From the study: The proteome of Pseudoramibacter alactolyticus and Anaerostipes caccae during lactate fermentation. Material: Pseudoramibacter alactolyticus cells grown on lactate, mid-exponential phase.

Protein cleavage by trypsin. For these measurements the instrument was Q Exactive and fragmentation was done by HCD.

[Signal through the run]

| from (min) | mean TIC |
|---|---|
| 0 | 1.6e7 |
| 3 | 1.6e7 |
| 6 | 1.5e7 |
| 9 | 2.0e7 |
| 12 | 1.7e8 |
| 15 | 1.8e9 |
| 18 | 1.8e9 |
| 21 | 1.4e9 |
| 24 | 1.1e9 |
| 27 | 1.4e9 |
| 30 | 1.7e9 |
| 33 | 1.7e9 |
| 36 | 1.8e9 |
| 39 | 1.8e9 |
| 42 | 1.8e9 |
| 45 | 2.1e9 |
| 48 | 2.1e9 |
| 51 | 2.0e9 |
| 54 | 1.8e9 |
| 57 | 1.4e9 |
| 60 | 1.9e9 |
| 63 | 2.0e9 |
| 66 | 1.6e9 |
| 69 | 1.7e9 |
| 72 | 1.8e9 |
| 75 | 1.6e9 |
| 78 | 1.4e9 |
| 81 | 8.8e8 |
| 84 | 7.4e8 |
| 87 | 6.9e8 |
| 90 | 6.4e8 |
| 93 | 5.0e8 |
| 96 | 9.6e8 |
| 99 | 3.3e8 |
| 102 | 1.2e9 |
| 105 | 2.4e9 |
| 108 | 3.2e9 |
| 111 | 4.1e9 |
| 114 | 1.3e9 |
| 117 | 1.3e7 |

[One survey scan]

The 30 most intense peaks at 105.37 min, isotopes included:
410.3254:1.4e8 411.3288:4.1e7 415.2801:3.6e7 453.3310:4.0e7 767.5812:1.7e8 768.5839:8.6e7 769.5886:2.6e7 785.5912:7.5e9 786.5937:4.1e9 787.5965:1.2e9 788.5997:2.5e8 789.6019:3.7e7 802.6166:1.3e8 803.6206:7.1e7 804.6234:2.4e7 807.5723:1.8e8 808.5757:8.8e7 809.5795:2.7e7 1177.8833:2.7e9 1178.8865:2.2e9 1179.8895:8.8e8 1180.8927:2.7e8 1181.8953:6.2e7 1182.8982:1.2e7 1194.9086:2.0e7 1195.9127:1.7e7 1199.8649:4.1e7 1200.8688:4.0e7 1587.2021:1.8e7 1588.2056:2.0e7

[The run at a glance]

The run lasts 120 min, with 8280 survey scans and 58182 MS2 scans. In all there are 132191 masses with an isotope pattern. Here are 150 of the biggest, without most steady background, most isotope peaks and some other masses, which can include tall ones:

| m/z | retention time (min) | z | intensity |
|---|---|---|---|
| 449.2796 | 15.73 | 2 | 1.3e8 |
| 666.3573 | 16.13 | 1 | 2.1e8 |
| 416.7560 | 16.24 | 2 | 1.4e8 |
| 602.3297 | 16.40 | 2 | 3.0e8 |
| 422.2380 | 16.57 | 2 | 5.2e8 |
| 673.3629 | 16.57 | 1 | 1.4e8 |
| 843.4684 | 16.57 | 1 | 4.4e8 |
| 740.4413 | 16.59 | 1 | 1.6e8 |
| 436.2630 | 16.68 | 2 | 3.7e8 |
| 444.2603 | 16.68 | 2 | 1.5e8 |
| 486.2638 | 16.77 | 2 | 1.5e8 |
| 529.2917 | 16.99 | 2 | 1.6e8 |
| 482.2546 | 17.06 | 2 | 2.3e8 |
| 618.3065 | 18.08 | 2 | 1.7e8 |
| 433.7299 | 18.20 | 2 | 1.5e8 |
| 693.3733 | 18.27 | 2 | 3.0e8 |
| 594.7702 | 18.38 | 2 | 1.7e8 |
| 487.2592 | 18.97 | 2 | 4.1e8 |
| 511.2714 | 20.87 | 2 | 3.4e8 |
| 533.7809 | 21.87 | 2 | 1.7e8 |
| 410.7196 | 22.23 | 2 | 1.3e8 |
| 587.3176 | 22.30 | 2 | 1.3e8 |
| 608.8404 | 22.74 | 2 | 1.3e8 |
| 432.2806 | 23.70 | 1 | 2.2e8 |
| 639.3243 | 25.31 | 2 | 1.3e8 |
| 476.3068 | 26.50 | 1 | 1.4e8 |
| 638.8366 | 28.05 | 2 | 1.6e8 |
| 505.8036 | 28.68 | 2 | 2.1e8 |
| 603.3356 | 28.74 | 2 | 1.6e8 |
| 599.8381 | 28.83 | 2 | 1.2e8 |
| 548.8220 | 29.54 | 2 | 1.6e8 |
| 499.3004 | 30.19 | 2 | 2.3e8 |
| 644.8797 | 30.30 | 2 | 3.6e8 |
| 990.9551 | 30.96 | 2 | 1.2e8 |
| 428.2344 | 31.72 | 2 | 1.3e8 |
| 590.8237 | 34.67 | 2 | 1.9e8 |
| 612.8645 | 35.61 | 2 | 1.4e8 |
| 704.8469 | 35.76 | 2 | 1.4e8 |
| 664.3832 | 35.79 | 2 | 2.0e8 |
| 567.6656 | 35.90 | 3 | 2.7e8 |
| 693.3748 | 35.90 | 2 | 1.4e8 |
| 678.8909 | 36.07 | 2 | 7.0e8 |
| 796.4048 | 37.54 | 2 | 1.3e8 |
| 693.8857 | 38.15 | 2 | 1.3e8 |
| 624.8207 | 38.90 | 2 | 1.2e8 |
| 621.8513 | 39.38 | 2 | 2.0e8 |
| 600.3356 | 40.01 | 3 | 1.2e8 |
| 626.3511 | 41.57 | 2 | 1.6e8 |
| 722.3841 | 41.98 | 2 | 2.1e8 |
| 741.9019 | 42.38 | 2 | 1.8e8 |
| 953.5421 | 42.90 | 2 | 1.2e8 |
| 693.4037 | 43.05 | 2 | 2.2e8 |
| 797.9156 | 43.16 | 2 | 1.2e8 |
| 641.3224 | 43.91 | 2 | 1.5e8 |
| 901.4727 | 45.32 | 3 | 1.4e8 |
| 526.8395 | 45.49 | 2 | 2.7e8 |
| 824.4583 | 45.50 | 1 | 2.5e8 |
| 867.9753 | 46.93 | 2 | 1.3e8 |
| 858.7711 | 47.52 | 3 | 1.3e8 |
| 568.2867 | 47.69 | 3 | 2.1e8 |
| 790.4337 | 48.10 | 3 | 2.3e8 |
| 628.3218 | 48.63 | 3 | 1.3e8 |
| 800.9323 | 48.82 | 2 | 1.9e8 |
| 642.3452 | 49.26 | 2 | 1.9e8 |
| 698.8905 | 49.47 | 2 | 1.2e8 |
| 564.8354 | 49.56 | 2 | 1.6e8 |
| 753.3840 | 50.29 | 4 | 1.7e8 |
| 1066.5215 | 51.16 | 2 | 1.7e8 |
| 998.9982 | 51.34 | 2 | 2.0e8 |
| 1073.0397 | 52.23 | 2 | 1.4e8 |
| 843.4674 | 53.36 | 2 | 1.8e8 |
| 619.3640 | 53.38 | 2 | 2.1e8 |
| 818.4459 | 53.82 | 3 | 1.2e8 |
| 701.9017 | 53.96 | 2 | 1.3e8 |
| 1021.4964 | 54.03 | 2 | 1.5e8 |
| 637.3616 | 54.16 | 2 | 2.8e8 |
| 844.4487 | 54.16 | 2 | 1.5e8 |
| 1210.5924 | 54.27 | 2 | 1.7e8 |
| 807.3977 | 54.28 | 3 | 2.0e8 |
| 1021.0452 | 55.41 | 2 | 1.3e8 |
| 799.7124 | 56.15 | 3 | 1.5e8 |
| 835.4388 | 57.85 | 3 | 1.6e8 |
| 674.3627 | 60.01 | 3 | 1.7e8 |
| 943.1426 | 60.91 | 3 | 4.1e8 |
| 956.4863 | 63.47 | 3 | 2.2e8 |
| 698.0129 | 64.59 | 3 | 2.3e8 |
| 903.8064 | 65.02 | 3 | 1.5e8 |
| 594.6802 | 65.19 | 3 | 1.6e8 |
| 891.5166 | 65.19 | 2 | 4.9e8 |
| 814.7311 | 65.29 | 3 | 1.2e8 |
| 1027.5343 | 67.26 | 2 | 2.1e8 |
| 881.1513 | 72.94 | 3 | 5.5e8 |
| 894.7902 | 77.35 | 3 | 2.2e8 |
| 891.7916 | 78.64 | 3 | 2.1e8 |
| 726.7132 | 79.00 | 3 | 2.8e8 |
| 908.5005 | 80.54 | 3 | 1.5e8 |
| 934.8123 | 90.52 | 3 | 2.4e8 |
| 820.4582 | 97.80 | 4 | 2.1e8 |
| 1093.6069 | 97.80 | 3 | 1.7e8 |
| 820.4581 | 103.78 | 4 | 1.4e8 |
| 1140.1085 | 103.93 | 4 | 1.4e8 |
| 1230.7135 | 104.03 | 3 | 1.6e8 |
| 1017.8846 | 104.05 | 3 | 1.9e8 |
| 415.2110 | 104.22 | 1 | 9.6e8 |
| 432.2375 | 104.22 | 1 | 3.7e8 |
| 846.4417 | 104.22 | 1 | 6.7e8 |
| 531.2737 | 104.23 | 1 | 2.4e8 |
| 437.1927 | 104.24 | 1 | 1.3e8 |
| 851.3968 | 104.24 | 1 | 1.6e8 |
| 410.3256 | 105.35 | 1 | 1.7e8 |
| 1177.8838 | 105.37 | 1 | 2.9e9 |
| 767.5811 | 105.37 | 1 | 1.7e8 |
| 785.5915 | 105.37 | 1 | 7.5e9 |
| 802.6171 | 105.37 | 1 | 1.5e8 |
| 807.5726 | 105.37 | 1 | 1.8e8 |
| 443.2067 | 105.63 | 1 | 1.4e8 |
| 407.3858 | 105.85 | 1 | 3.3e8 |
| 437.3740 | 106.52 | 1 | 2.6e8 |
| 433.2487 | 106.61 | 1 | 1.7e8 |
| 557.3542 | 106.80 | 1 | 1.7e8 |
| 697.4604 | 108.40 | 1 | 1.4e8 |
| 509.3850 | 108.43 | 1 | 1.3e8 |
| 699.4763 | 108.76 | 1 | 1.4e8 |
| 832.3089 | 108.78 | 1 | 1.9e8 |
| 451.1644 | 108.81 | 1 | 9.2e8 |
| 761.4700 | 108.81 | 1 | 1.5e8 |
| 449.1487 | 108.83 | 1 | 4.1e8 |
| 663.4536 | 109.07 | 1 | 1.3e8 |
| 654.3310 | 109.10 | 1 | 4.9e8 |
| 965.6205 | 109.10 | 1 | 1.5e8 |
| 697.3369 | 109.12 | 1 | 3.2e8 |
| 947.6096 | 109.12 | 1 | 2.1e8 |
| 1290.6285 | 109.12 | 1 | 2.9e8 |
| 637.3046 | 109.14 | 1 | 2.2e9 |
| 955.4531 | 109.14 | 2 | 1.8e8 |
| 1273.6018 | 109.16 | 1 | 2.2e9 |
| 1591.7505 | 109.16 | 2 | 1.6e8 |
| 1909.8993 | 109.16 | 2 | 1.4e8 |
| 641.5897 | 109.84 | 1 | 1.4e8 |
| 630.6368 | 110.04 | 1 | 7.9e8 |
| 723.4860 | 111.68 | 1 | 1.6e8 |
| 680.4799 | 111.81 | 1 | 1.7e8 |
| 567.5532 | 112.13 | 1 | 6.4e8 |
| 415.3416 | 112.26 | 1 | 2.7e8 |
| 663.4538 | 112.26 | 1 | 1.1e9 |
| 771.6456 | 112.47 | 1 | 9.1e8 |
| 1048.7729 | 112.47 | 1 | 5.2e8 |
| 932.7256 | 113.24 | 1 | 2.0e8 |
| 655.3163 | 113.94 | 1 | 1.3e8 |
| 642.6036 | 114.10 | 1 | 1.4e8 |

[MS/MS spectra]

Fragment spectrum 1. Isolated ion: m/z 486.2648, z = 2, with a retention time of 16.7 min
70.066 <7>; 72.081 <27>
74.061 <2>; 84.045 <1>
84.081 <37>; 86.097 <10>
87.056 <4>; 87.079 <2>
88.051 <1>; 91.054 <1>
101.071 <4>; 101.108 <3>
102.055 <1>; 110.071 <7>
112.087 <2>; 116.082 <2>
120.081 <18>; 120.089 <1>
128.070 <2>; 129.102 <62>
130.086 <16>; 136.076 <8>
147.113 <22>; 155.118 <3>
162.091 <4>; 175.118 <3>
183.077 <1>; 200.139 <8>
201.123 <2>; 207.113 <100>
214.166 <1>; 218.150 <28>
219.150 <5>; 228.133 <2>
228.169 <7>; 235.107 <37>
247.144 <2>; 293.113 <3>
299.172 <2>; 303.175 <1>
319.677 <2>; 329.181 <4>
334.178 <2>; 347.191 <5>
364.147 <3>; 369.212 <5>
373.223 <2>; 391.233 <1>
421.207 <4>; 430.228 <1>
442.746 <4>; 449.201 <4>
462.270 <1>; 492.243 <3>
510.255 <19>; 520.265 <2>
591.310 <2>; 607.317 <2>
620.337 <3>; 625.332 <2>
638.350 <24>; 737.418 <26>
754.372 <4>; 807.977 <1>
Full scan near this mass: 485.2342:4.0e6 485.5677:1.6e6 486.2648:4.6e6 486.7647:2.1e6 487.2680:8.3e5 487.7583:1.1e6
Call: SFVKYEAK
Est. probability: 99%
From: short-chain-enoyl-CoA hydratase (crt, E6MHW1)
Marked peaks: {"72.081": "imm(V)", "84.045": "imm(E-18)", "84.081": "imm(K-17)", "101.108": "imm(K)", "102.055": "imm(E)", "120.081": "imm(F)", "129.102": "y1-18", "130.086": "y1-17", "136.076": "imm(Y)", "147.113": "y1", "200.139": "y2-18", "201.123": "y2-17", "207.113": "a2", "218.150": "y2", "219.150": "int FV-28", "228.169": "int VK", "235.107": "b2", "247.144": "int FV", "293.113": "int YE", "319.677": "y5^2+", "329.181": "y3-18", "334.178": "b3", "347.191": "y3", "364.147": "int YEA", "369.212": "y6^2+", "391.233": "int VKY", "421.207": "int KYE", "442.746": "y7^2+", "462.270": "b4", "492.243": "y4-18", "510.255": "y4", "607.317": "b5-18", "620.337": "y5-18", "625.332": "b5", "638.350": "y5", "737.418": "y6", "754.372": "b6"}

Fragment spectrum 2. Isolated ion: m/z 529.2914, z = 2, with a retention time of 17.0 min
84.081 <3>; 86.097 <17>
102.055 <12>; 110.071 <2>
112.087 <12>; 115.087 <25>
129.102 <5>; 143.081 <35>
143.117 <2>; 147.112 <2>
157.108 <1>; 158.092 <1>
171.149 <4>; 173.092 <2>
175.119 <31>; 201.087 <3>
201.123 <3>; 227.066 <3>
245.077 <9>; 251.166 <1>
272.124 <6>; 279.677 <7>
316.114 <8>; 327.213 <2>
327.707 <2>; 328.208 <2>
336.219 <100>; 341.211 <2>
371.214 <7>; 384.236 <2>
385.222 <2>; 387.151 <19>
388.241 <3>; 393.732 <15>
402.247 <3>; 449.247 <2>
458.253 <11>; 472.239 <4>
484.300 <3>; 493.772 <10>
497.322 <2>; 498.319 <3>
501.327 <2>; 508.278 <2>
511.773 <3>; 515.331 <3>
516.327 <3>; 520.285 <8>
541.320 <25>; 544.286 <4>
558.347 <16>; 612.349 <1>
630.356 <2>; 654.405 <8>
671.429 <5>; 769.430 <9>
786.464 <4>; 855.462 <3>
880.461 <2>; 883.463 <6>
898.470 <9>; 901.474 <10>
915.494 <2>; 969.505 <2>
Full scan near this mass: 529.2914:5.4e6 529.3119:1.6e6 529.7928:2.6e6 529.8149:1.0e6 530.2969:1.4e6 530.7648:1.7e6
Call: AAEDIGLGRR
Est. probability: 99%
From: Pyruvate:ferredoxin oxidoreductase (nifJ, E6MEU9)
Marked peaks: {"86.097": "imm(L/I)", "102.055": "imm(E)", "112.087": "imm(R-17)", "115.087": "a2", "143.081": "b2", "157.108": "y1-18", "158.092": "y1-17", "173.092": "int AE-28", "175.119": "y1", "201.087": "int AE", "227.066": "int ED-18", "245.077": "int ED", "272.124": "b3", "279.677": "y5^2+", "316.114": "int AED", "327.213": "int LGR", "327.707": "y6-17^2+", "336.219": "y6^2+", "371.214": "y3-17", "384.236": "int GLGR", "385.222": "y7-17^2+", "387.151": "b4", "388.241": "y3", "393.732": "y7^2+", "449.247": "y8-18^2+", "458.253": "y8^2+", "484.300": "y4-17", "493.772": "y9^2+", "501.327": "y4", "520.285": "parent-18^2+", "541.320": "y5-17", "558.347": "y5", "654.405": "y6-17", "671.429": "y6", "769.430": "y7-17", "786.464": "y7", "855.462": "a9", "883.463": "b9", "898.470": "y8-17", "915.494": "y8", "969.505": "y9-17"}

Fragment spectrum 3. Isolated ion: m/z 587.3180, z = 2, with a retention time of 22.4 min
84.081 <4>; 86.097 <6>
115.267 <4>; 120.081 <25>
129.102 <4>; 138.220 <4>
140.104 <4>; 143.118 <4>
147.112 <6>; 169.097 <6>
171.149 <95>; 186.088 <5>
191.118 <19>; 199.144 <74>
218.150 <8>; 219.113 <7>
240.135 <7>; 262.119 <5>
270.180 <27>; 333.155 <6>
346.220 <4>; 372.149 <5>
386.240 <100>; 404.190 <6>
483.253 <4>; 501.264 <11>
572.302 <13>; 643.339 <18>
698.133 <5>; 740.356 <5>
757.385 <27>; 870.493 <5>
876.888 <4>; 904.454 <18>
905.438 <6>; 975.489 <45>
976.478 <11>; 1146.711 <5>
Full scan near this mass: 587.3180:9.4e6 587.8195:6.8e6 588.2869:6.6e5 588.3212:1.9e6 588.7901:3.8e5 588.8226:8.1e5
Call: VVAFNAADPAAK
Est. probability: 99%
From: Alcohol dehydrogenase, iron-dependent (HMP0721_2053, E6MJ68)
Marked peaks: {"84.081": "imm(K-17)", "120.081": "imm(F)", "129.102": "y1-18", "147.112": "y1", "169.097": "int PA", "171.149": "a2", "186.088": "int NA", "191.118": "int AF-28", "199.144": "b2", "218.150": "y2", "219.113": "int AF", "240.135": "int PAA", "262.119": "int FN", "270.180": "b3", "333.155": "int AFN", "372.149": "int NAAD", "386.240": "y4", "404.190": "int AFNA", "483.253": "y5-18", "501.264": "y5", "572.302": "y6", "643.339": "y7", "740.356": "y8-17", "757.385": "y8", "904.454": "y9", "975.489": "y10"}

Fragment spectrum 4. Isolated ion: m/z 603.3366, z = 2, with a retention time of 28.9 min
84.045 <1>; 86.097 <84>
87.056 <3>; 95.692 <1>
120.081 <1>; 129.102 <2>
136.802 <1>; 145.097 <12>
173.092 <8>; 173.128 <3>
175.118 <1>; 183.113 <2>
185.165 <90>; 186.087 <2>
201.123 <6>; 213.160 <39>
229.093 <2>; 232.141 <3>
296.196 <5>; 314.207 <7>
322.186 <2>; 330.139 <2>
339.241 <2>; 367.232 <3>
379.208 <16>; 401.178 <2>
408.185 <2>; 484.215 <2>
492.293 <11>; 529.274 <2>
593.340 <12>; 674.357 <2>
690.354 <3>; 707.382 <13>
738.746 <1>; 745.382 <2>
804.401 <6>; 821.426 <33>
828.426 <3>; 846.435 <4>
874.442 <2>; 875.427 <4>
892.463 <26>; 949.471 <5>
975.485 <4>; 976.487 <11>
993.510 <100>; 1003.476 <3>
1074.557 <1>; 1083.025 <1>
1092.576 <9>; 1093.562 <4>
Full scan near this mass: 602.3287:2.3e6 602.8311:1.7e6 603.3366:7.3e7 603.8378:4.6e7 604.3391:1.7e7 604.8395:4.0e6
Call: IVTANNTIGRF
Est. probability: 99%
From: Acyl-CoA dehydrogenase, C-terminal domain protein (HMP0721_1528, E6MHP3)
Marked peaks: {"86.097": "imm(L/I)", "87.056": "imm(N)", "120.081": "imm(F)", "145.097": "int TA-28", "173.092": "int TA", "173.128": "int VT-28", "183.113": "int VT-18", "185.165": "a2", "186.087": "int AN", "201.123": "int VT", "213.160": "b2", "229.093": "int NN", "296.196": "b3-18", "314.207": "b3", "322.186": "y2", "330.139": "int NNT", "367.232": "b4-18", "379.208": "y3", "401.178": "int TANN", "492.293": "y4", "593.340": "y5", "690.354": "y6-17", "707.382": "y6", "804.401": "y7-17", "821.426": "y7", "892.463": "y8", "976.487": "y9-17", "993.510": "y9", "1092.576": "y10"}

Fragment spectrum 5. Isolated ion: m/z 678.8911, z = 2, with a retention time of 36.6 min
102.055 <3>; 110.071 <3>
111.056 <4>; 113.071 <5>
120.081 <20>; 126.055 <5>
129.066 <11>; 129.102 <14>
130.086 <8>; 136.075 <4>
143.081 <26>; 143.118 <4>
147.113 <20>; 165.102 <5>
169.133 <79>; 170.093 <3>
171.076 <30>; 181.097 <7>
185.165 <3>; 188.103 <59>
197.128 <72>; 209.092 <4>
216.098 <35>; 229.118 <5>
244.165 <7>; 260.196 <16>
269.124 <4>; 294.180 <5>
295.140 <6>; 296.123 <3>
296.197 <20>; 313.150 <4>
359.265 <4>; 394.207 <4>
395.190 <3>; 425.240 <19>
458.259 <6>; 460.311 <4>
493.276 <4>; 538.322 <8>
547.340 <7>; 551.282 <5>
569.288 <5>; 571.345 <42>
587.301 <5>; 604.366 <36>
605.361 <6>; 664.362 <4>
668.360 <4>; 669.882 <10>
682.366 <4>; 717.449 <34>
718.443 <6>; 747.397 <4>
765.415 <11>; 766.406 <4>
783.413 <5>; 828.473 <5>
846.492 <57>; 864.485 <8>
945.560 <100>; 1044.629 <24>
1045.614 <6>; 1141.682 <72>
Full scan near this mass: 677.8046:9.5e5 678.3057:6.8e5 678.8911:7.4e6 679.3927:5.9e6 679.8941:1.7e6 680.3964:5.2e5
Call: NTPVVELGSTVIK
Est. probability: 99%
From: Acetyl-CoA acetyltransferase (HMP0721_1667, E6MHW2)
Marked peaks: {"102.055": "imm(E)", "129.102": "y1-18", "130.086": "y1-17", "147.113": "y1", "169.133": "int PV-28", "188.103": "a2", "197.128": "int PV", "216.098": "b2", "229.118": "int VE", "260.196": "y2", "295.140": "b3-18", "296.123": "b3-17", "296.197": "int PVV", "313.150": "b3", "359.265": "y3", "394.207": "b4-18", "395.190": "b4-17", "425.240": "int PVVE", "460.311": "y4", "493.276": "b5-18", "538.322": "int PVVEL", "547.340": "y5", "571.345": "y11^2+", "604.366": "y6", "669.882": "parent-18^2+", "717.449": "y7", "828.473": "y8-18", "846.492": "y8", "945.560": "y9", "1044.629": "y10", "1141.682": "y11"}

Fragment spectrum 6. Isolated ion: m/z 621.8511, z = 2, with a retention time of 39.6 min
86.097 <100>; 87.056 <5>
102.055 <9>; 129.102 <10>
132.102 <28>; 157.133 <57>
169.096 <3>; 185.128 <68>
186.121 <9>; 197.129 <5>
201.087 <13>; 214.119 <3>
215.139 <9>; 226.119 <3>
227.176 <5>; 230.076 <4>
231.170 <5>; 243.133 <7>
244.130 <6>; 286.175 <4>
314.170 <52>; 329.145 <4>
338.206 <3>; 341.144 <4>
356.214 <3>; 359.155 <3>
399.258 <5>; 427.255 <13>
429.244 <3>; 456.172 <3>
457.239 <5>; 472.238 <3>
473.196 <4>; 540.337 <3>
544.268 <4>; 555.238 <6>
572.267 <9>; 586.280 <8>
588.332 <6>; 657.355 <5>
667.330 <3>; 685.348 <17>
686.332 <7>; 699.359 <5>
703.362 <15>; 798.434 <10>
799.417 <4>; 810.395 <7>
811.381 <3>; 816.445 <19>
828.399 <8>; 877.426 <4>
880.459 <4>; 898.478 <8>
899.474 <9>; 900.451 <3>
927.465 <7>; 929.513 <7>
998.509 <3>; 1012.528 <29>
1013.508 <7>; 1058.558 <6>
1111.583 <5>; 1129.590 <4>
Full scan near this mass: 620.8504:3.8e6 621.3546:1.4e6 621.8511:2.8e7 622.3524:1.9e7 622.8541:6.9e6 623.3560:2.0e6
Call: LAELLDKDNVL
Est. probability: 99%
From: Electron transfer flavoprotein small subunit (etfB, E6MI06)
Marked peaks: {"86.097": "imm(L/I)", "87.056": "imm(N)", "102.055": "imm(E)", "132.102": "y1", "157.133": "a2", "185.128": "b2", "186.121": "int NV-28", "201.087": "int AE", "214.119": "int NV", "215.139": "int EL-28", "227.176": "int LL", "230.076": "int DN", "231.170": "y2", "243.133": "int EL", "244.130": "int DK", "286.175": "a3", "314.170": "b3", "329.145": "int DNV", "338.206": "int ELL-18", "356.214": "int ELL", "359.155": "int DKD", "399.258": "a4", "427.255": "b4", "457.239": "int KDNV", "472.238": "int LDKD", "473.196": "int DKDN", "540.337": "b5", "588.332": "y5", "685.348": "y6-18", "686.332": "y6-17", "703.362": "y6", "798.434": "y7-18", "799.417": "y7-17", "816.445": "y7", "898.478": "b8", "899.474": "b8 isotope", "929.513": "y8", "1012.528": "b9", "1058.558": "y9", "1111.583": "b10", "1129.590": "y10"}

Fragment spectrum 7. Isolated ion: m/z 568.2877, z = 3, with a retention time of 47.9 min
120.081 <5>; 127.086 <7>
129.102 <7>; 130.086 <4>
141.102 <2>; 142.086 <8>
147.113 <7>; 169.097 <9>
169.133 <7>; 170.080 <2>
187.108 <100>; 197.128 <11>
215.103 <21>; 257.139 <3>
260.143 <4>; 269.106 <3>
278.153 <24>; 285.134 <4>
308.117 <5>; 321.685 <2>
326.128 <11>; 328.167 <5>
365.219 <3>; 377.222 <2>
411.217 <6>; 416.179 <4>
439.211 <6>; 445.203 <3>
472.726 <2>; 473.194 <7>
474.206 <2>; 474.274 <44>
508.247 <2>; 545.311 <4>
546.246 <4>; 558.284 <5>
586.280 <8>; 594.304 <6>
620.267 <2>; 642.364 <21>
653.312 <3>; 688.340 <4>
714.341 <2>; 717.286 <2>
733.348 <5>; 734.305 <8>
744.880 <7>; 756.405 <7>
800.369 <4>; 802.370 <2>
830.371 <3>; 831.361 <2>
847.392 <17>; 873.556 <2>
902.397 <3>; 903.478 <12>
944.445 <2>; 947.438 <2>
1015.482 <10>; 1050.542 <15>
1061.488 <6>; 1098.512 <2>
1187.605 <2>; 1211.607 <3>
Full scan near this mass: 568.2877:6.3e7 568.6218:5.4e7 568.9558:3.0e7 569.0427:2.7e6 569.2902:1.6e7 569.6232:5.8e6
Call: DVIGMHFFNPAPVMK
Est. probability: 99%
From: 3-hydroxybutyryl-CoA dehydrogenase (HMP0721_1665, E6MHW0)
Marked peaks: {"120.081": "imm(F)", "129.102": "y1-18", "130.086": "y1-17", "141.102": "int PA-28", "147.113": "y1", "169.097": "int PA", "169.133": "int PV-28", "187.108": "a2", "197.128": "int PV", "215.103": "b2", "257.139": "int HF-28", "260.143": "y2-18", "269.106": "int MH", "278.153": "y2", "285.134": "int HF", "321.685": "y6^2+", "326.128": "int GMH", "328.167": "int PVM", "365.219": "int PAPV", "377.222": "y3", "439.211": "int IGMH", "473.194": "int GMHF", "474.274": "y4", "545.311": "y5", "546.246": "int HFFN", "594.304": "y10^2+", "642.364": "y6", "653.312": "b6", "688.340": "y12^2+", "744.880": "y13^2+", "756.405": "y7", "800.369": "b7", "903.478": "y8", "947.438": "b8", "1050.542": "y9", "1061.488": "b9", "1187.605": "y10"}

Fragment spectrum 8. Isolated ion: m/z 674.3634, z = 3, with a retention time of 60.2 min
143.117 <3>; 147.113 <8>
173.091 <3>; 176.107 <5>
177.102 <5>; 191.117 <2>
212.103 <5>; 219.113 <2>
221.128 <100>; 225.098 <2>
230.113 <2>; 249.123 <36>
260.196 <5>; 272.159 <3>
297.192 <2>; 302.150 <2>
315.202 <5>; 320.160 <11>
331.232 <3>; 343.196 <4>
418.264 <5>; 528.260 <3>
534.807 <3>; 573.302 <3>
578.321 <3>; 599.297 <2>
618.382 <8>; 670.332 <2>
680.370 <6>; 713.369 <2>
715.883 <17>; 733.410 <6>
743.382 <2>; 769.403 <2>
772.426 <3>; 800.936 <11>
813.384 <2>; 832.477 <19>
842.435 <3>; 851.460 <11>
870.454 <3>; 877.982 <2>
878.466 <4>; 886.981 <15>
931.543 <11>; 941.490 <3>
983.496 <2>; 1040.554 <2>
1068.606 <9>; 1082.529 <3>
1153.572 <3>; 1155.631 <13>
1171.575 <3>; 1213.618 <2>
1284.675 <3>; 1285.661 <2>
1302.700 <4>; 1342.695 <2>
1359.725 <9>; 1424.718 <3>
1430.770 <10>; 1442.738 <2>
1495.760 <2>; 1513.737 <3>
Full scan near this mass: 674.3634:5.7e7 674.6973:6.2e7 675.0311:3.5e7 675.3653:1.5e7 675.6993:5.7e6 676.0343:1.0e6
Call: TFATGIAGFSHVVDSLSAIK
Est. probability: 99%
From: Formate acetyltransferase (pflB, E6MHQ6)
Marked peaks: {"147.113": "y1", "173.091": "int AT", "191.117": "int FA-28", "212.103": "int ATG-18", "219.113": "int FA", "221.128": "a2", "225.098": "int SH", "230.113": "int ATG", "249.123": "b2", "260.196": "y2", "272.159": "int TGI", "302.150": "b3-18", "320.160": "b3", "331.232": "y3", "343.196": "int ATGI", "418.264": "y4", "534.807": "y10^2+", "573.302": "b6-18", "578.321": "y11^2+", "618.382": "y6", "680.370": "y13^2+", "715.883": "y14^2+", "733.410": "y7", "772.426": "y15^2+", "800.936": "y16^2+", "832.477": "y8", "851.460": "y17^2+", "877.982": "y18-18^2+", "878.466": "y18-17^2+", "886.981": "y18^2+", "931.543": "y9", "1068.606": "y10", "1155.631": "y11", "1171.575": "b12-18", "1302.700": "y12", "1342.695": "y13-17", "1359.725": "y13", "1430.770": "y14"}

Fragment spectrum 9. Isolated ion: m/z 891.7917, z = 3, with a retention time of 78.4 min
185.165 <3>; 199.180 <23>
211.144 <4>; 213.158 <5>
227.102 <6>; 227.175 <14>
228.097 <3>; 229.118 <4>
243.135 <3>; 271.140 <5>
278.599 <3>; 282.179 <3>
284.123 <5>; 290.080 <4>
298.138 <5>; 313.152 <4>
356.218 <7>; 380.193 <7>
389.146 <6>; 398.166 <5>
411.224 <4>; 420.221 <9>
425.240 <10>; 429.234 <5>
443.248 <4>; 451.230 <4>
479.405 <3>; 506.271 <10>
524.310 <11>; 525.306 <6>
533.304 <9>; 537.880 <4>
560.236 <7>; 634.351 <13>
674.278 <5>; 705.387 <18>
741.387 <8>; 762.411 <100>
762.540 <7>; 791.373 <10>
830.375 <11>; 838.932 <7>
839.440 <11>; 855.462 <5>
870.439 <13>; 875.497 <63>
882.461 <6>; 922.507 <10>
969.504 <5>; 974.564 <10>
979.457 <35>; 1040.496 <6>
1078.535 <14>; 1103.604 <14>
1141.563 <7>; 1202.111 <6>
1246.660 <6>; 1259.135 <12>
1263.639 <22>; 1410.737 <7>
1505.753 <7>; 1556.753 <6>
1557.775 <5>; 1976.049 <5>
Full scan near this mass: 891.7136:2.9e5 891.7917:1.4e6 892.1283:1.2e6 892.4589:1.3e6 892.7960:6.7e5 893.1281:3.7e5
Call: GVGGPEGFEPLKELC[Carbamidomethyl]EVLGATLGTSR
Est. probability: 99%
From: Electron transfer flavoprotein FAD-binding domain protein (etfA, E6MI07)
Marked peaks: {"185.165": "int VL-28", "211.144": "int PL", "213.158": "int VL", "227.102": "int PE", "229.118": "int EV", "243.135": "int EL", "271.140": "b4", "284.123": "int GPE", "290.080": "int C[Carbamidomethyl]E", "389.146": "int C[Carbamidomethyl]EV", "420.221": "y4", "533.304": "y5", "560.236": "int PEGFE", "634.351": "y6", "705.387": "y7", "762.411": "y8", "830.375": "b9", "875.497": "y9", "922.507": "y17^2+", "974.564": "y10", "1040.496": "b11", "1103.604": "y11", "1202.111": "y22^2+", "1259.135": "y24^2+", "1263.639": "y12", "1410.737": "b14", "1505.753": "y14"}

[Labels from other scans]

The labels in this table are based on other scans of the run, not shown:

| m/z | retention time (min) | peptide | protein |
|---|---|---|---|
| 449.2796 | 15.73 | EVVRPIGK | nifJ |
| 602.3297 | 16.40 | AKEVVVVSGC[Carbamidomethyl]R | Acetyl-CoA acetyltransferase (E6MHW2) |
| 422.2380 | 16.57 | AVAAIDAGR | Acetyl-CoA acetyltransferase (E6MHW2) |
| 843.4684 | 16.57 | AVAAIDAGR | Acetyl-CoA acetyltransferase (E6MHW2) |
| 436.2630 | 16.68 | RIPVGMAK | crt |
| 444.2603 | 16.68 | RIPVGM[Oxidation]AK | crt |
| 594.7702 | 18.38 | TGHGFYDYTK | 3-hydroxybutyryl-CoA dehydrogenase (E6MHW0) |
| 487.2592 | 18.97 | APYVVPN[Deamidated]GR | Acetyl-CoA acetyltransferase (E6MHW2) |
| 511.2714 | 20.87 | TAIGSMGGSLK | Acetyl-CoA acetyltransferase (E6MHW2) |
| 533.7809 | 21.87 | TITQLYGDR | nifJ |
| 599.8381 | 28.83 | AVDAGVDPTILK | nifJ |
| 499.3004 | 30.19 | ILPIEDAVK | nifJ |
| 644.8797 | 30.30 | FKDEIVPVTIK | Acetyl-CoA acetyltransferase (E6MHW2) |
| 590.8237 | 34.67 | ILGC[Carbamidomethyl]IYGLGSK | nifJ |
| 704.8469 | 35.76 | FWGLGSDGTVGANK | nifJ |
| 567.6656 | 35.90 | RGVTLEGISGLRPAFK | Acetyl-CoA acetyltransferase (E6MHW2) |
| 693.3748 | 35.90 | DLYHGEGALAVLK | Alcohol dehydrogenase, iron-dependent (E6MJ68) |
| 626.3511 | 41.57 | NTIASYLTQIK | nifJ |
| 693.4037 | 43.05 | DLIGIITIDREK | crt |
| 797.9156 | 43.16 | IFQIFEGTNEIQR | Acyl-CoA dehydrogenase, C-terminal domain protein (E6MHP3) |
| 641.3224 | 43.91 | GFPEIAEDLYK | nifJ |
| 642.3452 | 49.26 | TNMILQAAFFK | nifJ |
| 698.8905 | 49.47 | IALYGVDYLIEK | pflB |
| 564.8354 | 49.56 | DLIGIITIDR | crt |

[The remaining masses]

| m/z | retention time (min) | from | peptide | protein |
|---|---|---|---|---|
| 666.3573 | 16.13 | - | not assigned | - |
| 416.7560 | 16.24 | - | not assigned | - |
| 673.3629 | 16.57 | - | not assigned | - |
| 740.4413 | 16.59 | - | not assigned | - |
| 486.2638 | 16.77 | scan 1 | SFVKYEAK | crt |
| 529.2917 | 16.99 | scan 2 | AAEDIGLGRR | nifJ |
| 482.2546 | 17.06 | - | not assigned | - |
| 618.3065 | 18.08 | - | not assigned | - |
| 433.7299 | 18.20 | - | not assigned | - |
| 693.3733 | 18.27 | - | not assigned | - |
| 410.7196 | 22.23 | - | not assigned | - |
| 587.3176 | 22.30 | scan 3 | VVAFNAADPAAK | Alcohol dehydrogenase, iron-dependent (E6MJ68) |
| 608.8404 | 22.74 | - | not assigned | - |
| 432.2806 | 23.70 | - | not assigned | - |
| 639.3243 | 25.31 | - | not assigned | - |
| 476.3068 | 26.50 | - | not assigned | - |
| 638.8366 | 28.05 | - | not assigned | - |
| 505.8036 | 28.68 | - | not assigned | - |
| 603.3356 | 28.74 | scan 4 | IVTANNTIGRF | Acyl-CoA dehydrogenase, C-terminal domain protein (E6MHP3) |
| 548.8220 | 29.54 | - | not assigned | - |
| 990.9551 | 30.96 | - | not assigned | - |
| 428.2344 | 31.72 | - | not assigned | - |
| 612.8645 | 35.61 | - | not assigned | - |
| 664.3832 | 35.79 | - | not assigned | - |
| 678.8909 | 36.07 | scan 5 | NTPVVELGSTVIK | Acetyl-CoA acetyltransferase (E6MHW2) |
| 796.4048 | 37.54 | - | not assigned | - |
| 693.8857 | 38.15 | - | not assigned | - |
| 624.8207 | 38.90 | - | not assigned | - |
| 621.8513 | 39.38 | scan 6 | LAELLDKDNVL | etfB |
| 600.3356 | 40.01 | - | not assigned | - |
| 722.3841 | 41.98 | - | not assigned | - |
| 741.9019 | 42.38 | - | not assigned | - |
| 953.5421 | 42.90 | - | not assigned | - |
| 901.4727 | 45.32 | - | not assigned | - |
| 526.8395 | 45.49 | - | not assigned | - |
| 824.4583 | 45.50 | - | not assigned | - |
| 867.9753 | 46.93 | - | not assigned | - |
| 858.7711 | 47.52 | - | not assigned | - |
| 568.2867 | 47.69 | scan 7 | DVIGMHFFNPAPVMK | 3-hydroxybutyryl-CoA dehydrogenase (E6MHW0) |
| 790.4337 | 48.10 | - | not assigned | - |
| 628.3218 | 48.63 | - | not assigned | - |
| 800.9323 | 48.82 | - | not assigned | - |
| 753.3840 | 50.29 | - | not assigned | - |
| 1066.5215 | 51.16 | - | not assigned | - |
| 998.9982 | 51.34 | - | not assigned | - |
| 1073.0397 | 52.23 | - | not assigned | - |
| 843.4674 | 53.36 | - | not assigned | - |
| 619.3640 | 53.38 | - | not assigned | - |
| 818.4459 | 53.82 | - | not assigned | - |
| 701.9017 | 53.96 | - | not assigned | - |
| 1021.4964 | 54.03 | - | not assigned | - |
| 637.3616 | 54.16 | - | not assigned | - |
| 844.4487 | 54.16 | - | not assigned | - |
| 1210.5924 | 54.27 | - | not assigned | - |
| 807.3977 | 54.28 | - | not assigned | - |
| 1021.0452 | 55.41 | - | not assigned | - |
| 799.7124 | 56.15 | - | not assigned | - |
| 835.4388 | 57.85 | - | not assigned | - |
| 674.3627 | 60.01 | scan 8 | TFATGIAGFSHVVDSLSAIK | pflB |
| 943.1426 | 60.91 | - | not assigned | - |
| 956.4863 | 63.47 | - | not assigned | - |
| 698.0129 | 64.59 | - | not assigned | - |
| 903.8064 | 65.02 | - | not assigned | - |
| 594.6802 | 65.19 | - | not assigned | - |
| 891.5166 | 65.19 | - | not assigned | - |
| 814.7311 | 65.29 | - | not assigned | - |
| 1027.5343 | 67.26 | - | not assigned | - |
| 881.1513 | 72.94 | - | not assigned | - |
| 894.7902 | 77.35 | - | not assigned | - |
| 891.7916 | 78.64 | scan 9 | GVGGPEGFEPLKELC[Carbamidomethyl]EVLGATLGTSR | etfA |
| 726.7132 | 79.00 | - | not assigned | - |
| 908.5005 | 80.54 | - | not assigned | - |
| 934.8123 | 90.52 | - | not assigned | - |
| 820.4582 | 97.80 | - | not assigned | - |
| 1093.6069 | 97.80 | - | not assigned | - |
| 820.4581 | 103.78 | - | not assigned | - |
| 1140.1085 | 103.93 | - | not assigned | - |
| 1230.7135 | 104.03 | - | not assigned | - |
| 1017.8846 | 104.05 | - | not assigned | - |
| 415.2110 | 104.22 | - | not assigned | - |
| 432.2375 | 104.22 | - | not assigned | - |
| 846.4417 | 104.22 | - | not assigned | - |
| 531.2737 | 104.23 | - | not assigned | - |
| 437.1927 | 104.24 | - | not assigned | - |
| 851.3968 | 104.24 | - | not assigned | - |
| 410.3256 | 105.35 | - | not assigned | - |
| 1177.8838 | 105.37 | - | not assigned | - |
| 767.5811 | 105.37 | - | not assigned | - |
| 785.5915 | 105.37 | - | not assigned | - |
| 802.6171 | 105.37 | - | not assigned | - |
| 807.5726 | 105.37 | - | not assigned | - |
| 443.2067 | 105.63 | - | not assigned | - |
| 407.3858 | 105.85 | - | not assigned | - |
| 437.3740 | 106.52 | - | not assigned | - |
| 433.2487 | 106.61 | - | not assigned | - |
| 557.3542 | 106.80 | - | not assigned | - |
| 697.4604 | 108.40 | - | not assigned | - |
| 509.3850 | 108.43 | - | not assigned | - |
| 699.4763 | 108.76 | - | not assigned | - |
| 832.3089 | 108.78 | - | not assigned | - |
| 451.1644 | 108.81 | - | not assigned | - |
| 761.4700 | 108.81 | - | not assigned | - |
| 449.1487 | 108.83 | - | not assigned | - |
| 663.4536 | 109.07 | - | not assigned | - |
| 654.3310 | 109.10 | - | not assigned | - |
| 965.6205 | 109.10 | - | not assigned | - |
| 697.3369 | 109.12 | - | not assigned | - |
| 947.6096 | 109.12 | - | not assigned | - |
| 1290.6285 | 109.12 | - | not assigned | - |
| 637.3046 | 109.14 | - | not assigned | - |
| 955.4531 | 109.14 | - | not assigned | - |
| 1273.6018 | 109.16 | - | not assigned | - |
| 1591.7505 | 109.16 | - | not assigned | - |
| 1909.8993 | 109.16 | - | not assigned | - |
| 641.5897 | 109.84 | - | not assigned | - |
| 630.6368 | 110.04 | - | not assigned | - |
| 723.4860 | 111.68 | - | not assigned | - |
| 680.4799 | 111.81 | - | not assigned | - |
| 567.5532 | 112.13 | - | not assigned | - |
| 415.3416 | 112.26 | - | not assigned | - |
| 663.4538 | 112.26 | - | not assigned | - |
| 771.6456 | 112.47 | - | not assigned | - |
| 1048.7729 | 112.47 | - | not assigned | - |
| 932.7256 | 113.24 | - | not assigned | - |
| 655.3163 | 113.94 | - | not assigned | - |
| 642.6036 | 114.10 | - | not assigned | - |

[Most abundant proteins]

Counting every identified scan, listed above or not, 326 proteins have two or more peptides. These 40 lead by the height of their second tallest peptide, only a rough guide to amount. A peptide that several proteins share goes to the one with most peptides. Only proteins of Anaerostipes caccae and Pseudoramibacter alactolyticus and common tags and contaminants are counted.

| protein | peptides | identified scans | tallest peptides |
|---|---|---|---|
| Acetyl-CoA acetyltransferase (HMP0721_1667, E6MHW2) | 40 | 173 | 7.0e8 5.2e8 4.1e8 |
| short-chain-enoyl-CoA hydratase (crt, E6MHW1) | 17 | 49 | 3.7e8 2.2e8 1.6e8 |
| Pyruvate:ferredoxin oxidoreductase (nifJ, E6MEU9) | 77 | 180 | 2.3e8 1.9e8 1.9e8 |
| 3-hydroxybutyryl-CoA dehydrogenase (HMP0721_1665, E6MHW0) | 24 | 88 | 2.1e8 1.7e8 1.0e8 |
| Alcohol dehydrogenase, iron-dependent (HMP0721_2053, E6MJ68) | 14 | 31 | 1.4e8 1.3e8 8.0e7 |
| Acyl-CoA dehydrogenase, C-terminal domain protein (HMP0721_1528, E6MHP3) | 24 | 70 | 1.6e8 1.2e8 1.1e8 |
| Formate acetyltransferase (pflB, E6MHQ6) | 34 | 69 | 1.7e8 1.2e8 1.1e8 |
| Putative glycolate oxidase, subunit GlcD (HMP0721_1530, E6MHP5) | 26 | 122 | 1.1e8 1.1e8 1.1e8 |
| Glycerol kinase (glpK, E6MJW5) | 23 | 60 | 8.3e7 7.5e7 4.5e7 |
| Electron transfer flavoprotein small subunit (etfB, E6MI06) | 24 | 63 | 2.0e8 7.4e7 6.7e7 |
| Elongation factor Tu (tuf, B0MHF0, Anaerostipes caccae) | 3 | 4 | 1.2e8 6.9e7 3.7e7 |
| ATP synthase subunit beta (atpD, B0MFM5, Anaerostipes caccae) | 6 | 17 | 7.6e7 6.7e7 5.1e7 |
| Chaperonin GroEL (groL, E6MF26) | 30 | 73 | 9.0e7 6.0e7 5.8e7 |
| phosphoenolpyruvate--glycerone phosphotransferase (dhaK, E6MJW8) | 12 | 22 | 7.1e7 5.1e7 4.2e7 |
| Co-chaperonin GroES (groS, E6MF27) | 6 | 6 | 9.2e7 4.7e7 1.3e7 |
| Rubrerythrin (HMP0721_1894, E6MIQ9) | 8 | 9 | 5.1e7 4.3e7 2.9e7 |
| Uncharacterized protein (HMP0721_1535, E6MHQ0) | 22 | 38 | 6.8e7 4.2e7 3.1e7 |
| DNA-binding protein HU (hup, E6MGM2) | 5 | 16 | 4.4e7 4.1e7 1.1e7 |
| Putative iron-sulfur cluster-binding protein (HMP0721_2473, E6MKD7) | 29 | 61 | 5.8e7 4.0e7 3.2e7 |
| Glyceraldehyde-3-phosphate dehydrogenase (gap, E6MEK7) | 7 | 11 | 8.7e7 4.0e7 3.0e7 |
| Electron transfer flavoprotein FAD-binding domain protein (etfA, E6MI07) | 12 | 38 | 2.1e8 3.5e7 3.4e7 |
| Putative superoxide reductase (HMP0721_1220, E6MGT7) | 5 | 13 | 7.8e7 3.3e7 1.2e7 |
| Pyridine nucleotide-disulfide oxidoreductase (HMP0721_2297, E6MJW2) | 14 | 27 | 3.8e7 3.0e7 1.4e7 |
| LUD domain-containing protein (HMP0721_2472, E6MKD6) | 8 | 18 | 3.4e7 3.0e7 1.9e7 |
| BMC domain protein (HMP0721_1629, E6MI96) | 6 | 8 | 3.1e7 2.8e7 7.0e6 |
| 4Fe-4S binding domain protein (HMP0721_1831, E6MIJ6) | 15 | 19 | 2.5e7 2.4e7 1.2e7 |
| FAD dependent oxidoreductase (HMP0721_2298, E6MJW3) | 14 | 18 | 3.3e7 2.2e7 1.7e7 |
| 4Fe-4S Mo/W bis-MGD-type domain-containing protein (HMP0721_2296, E6MJW1) | 4 | 6 | 2.3e7 2.2e7 7.4e6 |
| Triosephosphate isomerase (tpiA, E6MEK9) | 9 | 13 | 2.7e7 2.1e7 2.0e7 |
| Large ribosomal subunit protein uL5 (rplE, E6MHL4) | 6 | 7 | 2.4e7 2.1e7 5.5e6 |
| DAK1 domain protein (HMP0721_0976, E6MG43) | 8 | 15 | 6.3e7 1.8e7 9.3e6 |
| Enolase (eno, E6MHG6) | 12 | 14 | 2.7e7 1.8e7 1.1e7 |
| Phosphoglycerate kinase (pgk, E6MEK8) | 11 | 12 | 2.1e7 1.8e7 8.4e6 |
| Large ribosomal subunit protein uL23 (rplW, E6MHM4) | 4 | 6 | 1.8e7 1.6e7 2.0e6 |
| Meso-diaminopimelate D-dehydrogenase (HMP0721_2253, E6MJR8) | 15 | 22 | 3.0e7 1.5e7 6.9e6 |
| Large ribosomal subunit protein uL10 (rplJ, E6MHS9) | 8 | 12 | 1.7e7 1.5e7 1.3e7 |
| BMC domain protein (HMP0721_2479, E6MKE3) | 6 | 12 | 2.4e7 1.5e7 1.0e7 |
| Chaperone protein DnaK (dnaK, E6MK02) | 18 | 25 | 2.7e7 1.4e7 1.4e7 |
| Ethanolamine ammonia-lyase large subunit (eutB, E6MIA1) | 15 | 20 | 3.9e7 1.4e7 8.8e6 |
| pyridoxal kinase (HMP0721_1748, E6MIB3) | 6 | 8 | 1.6e7 1.4e7 1.1e7 |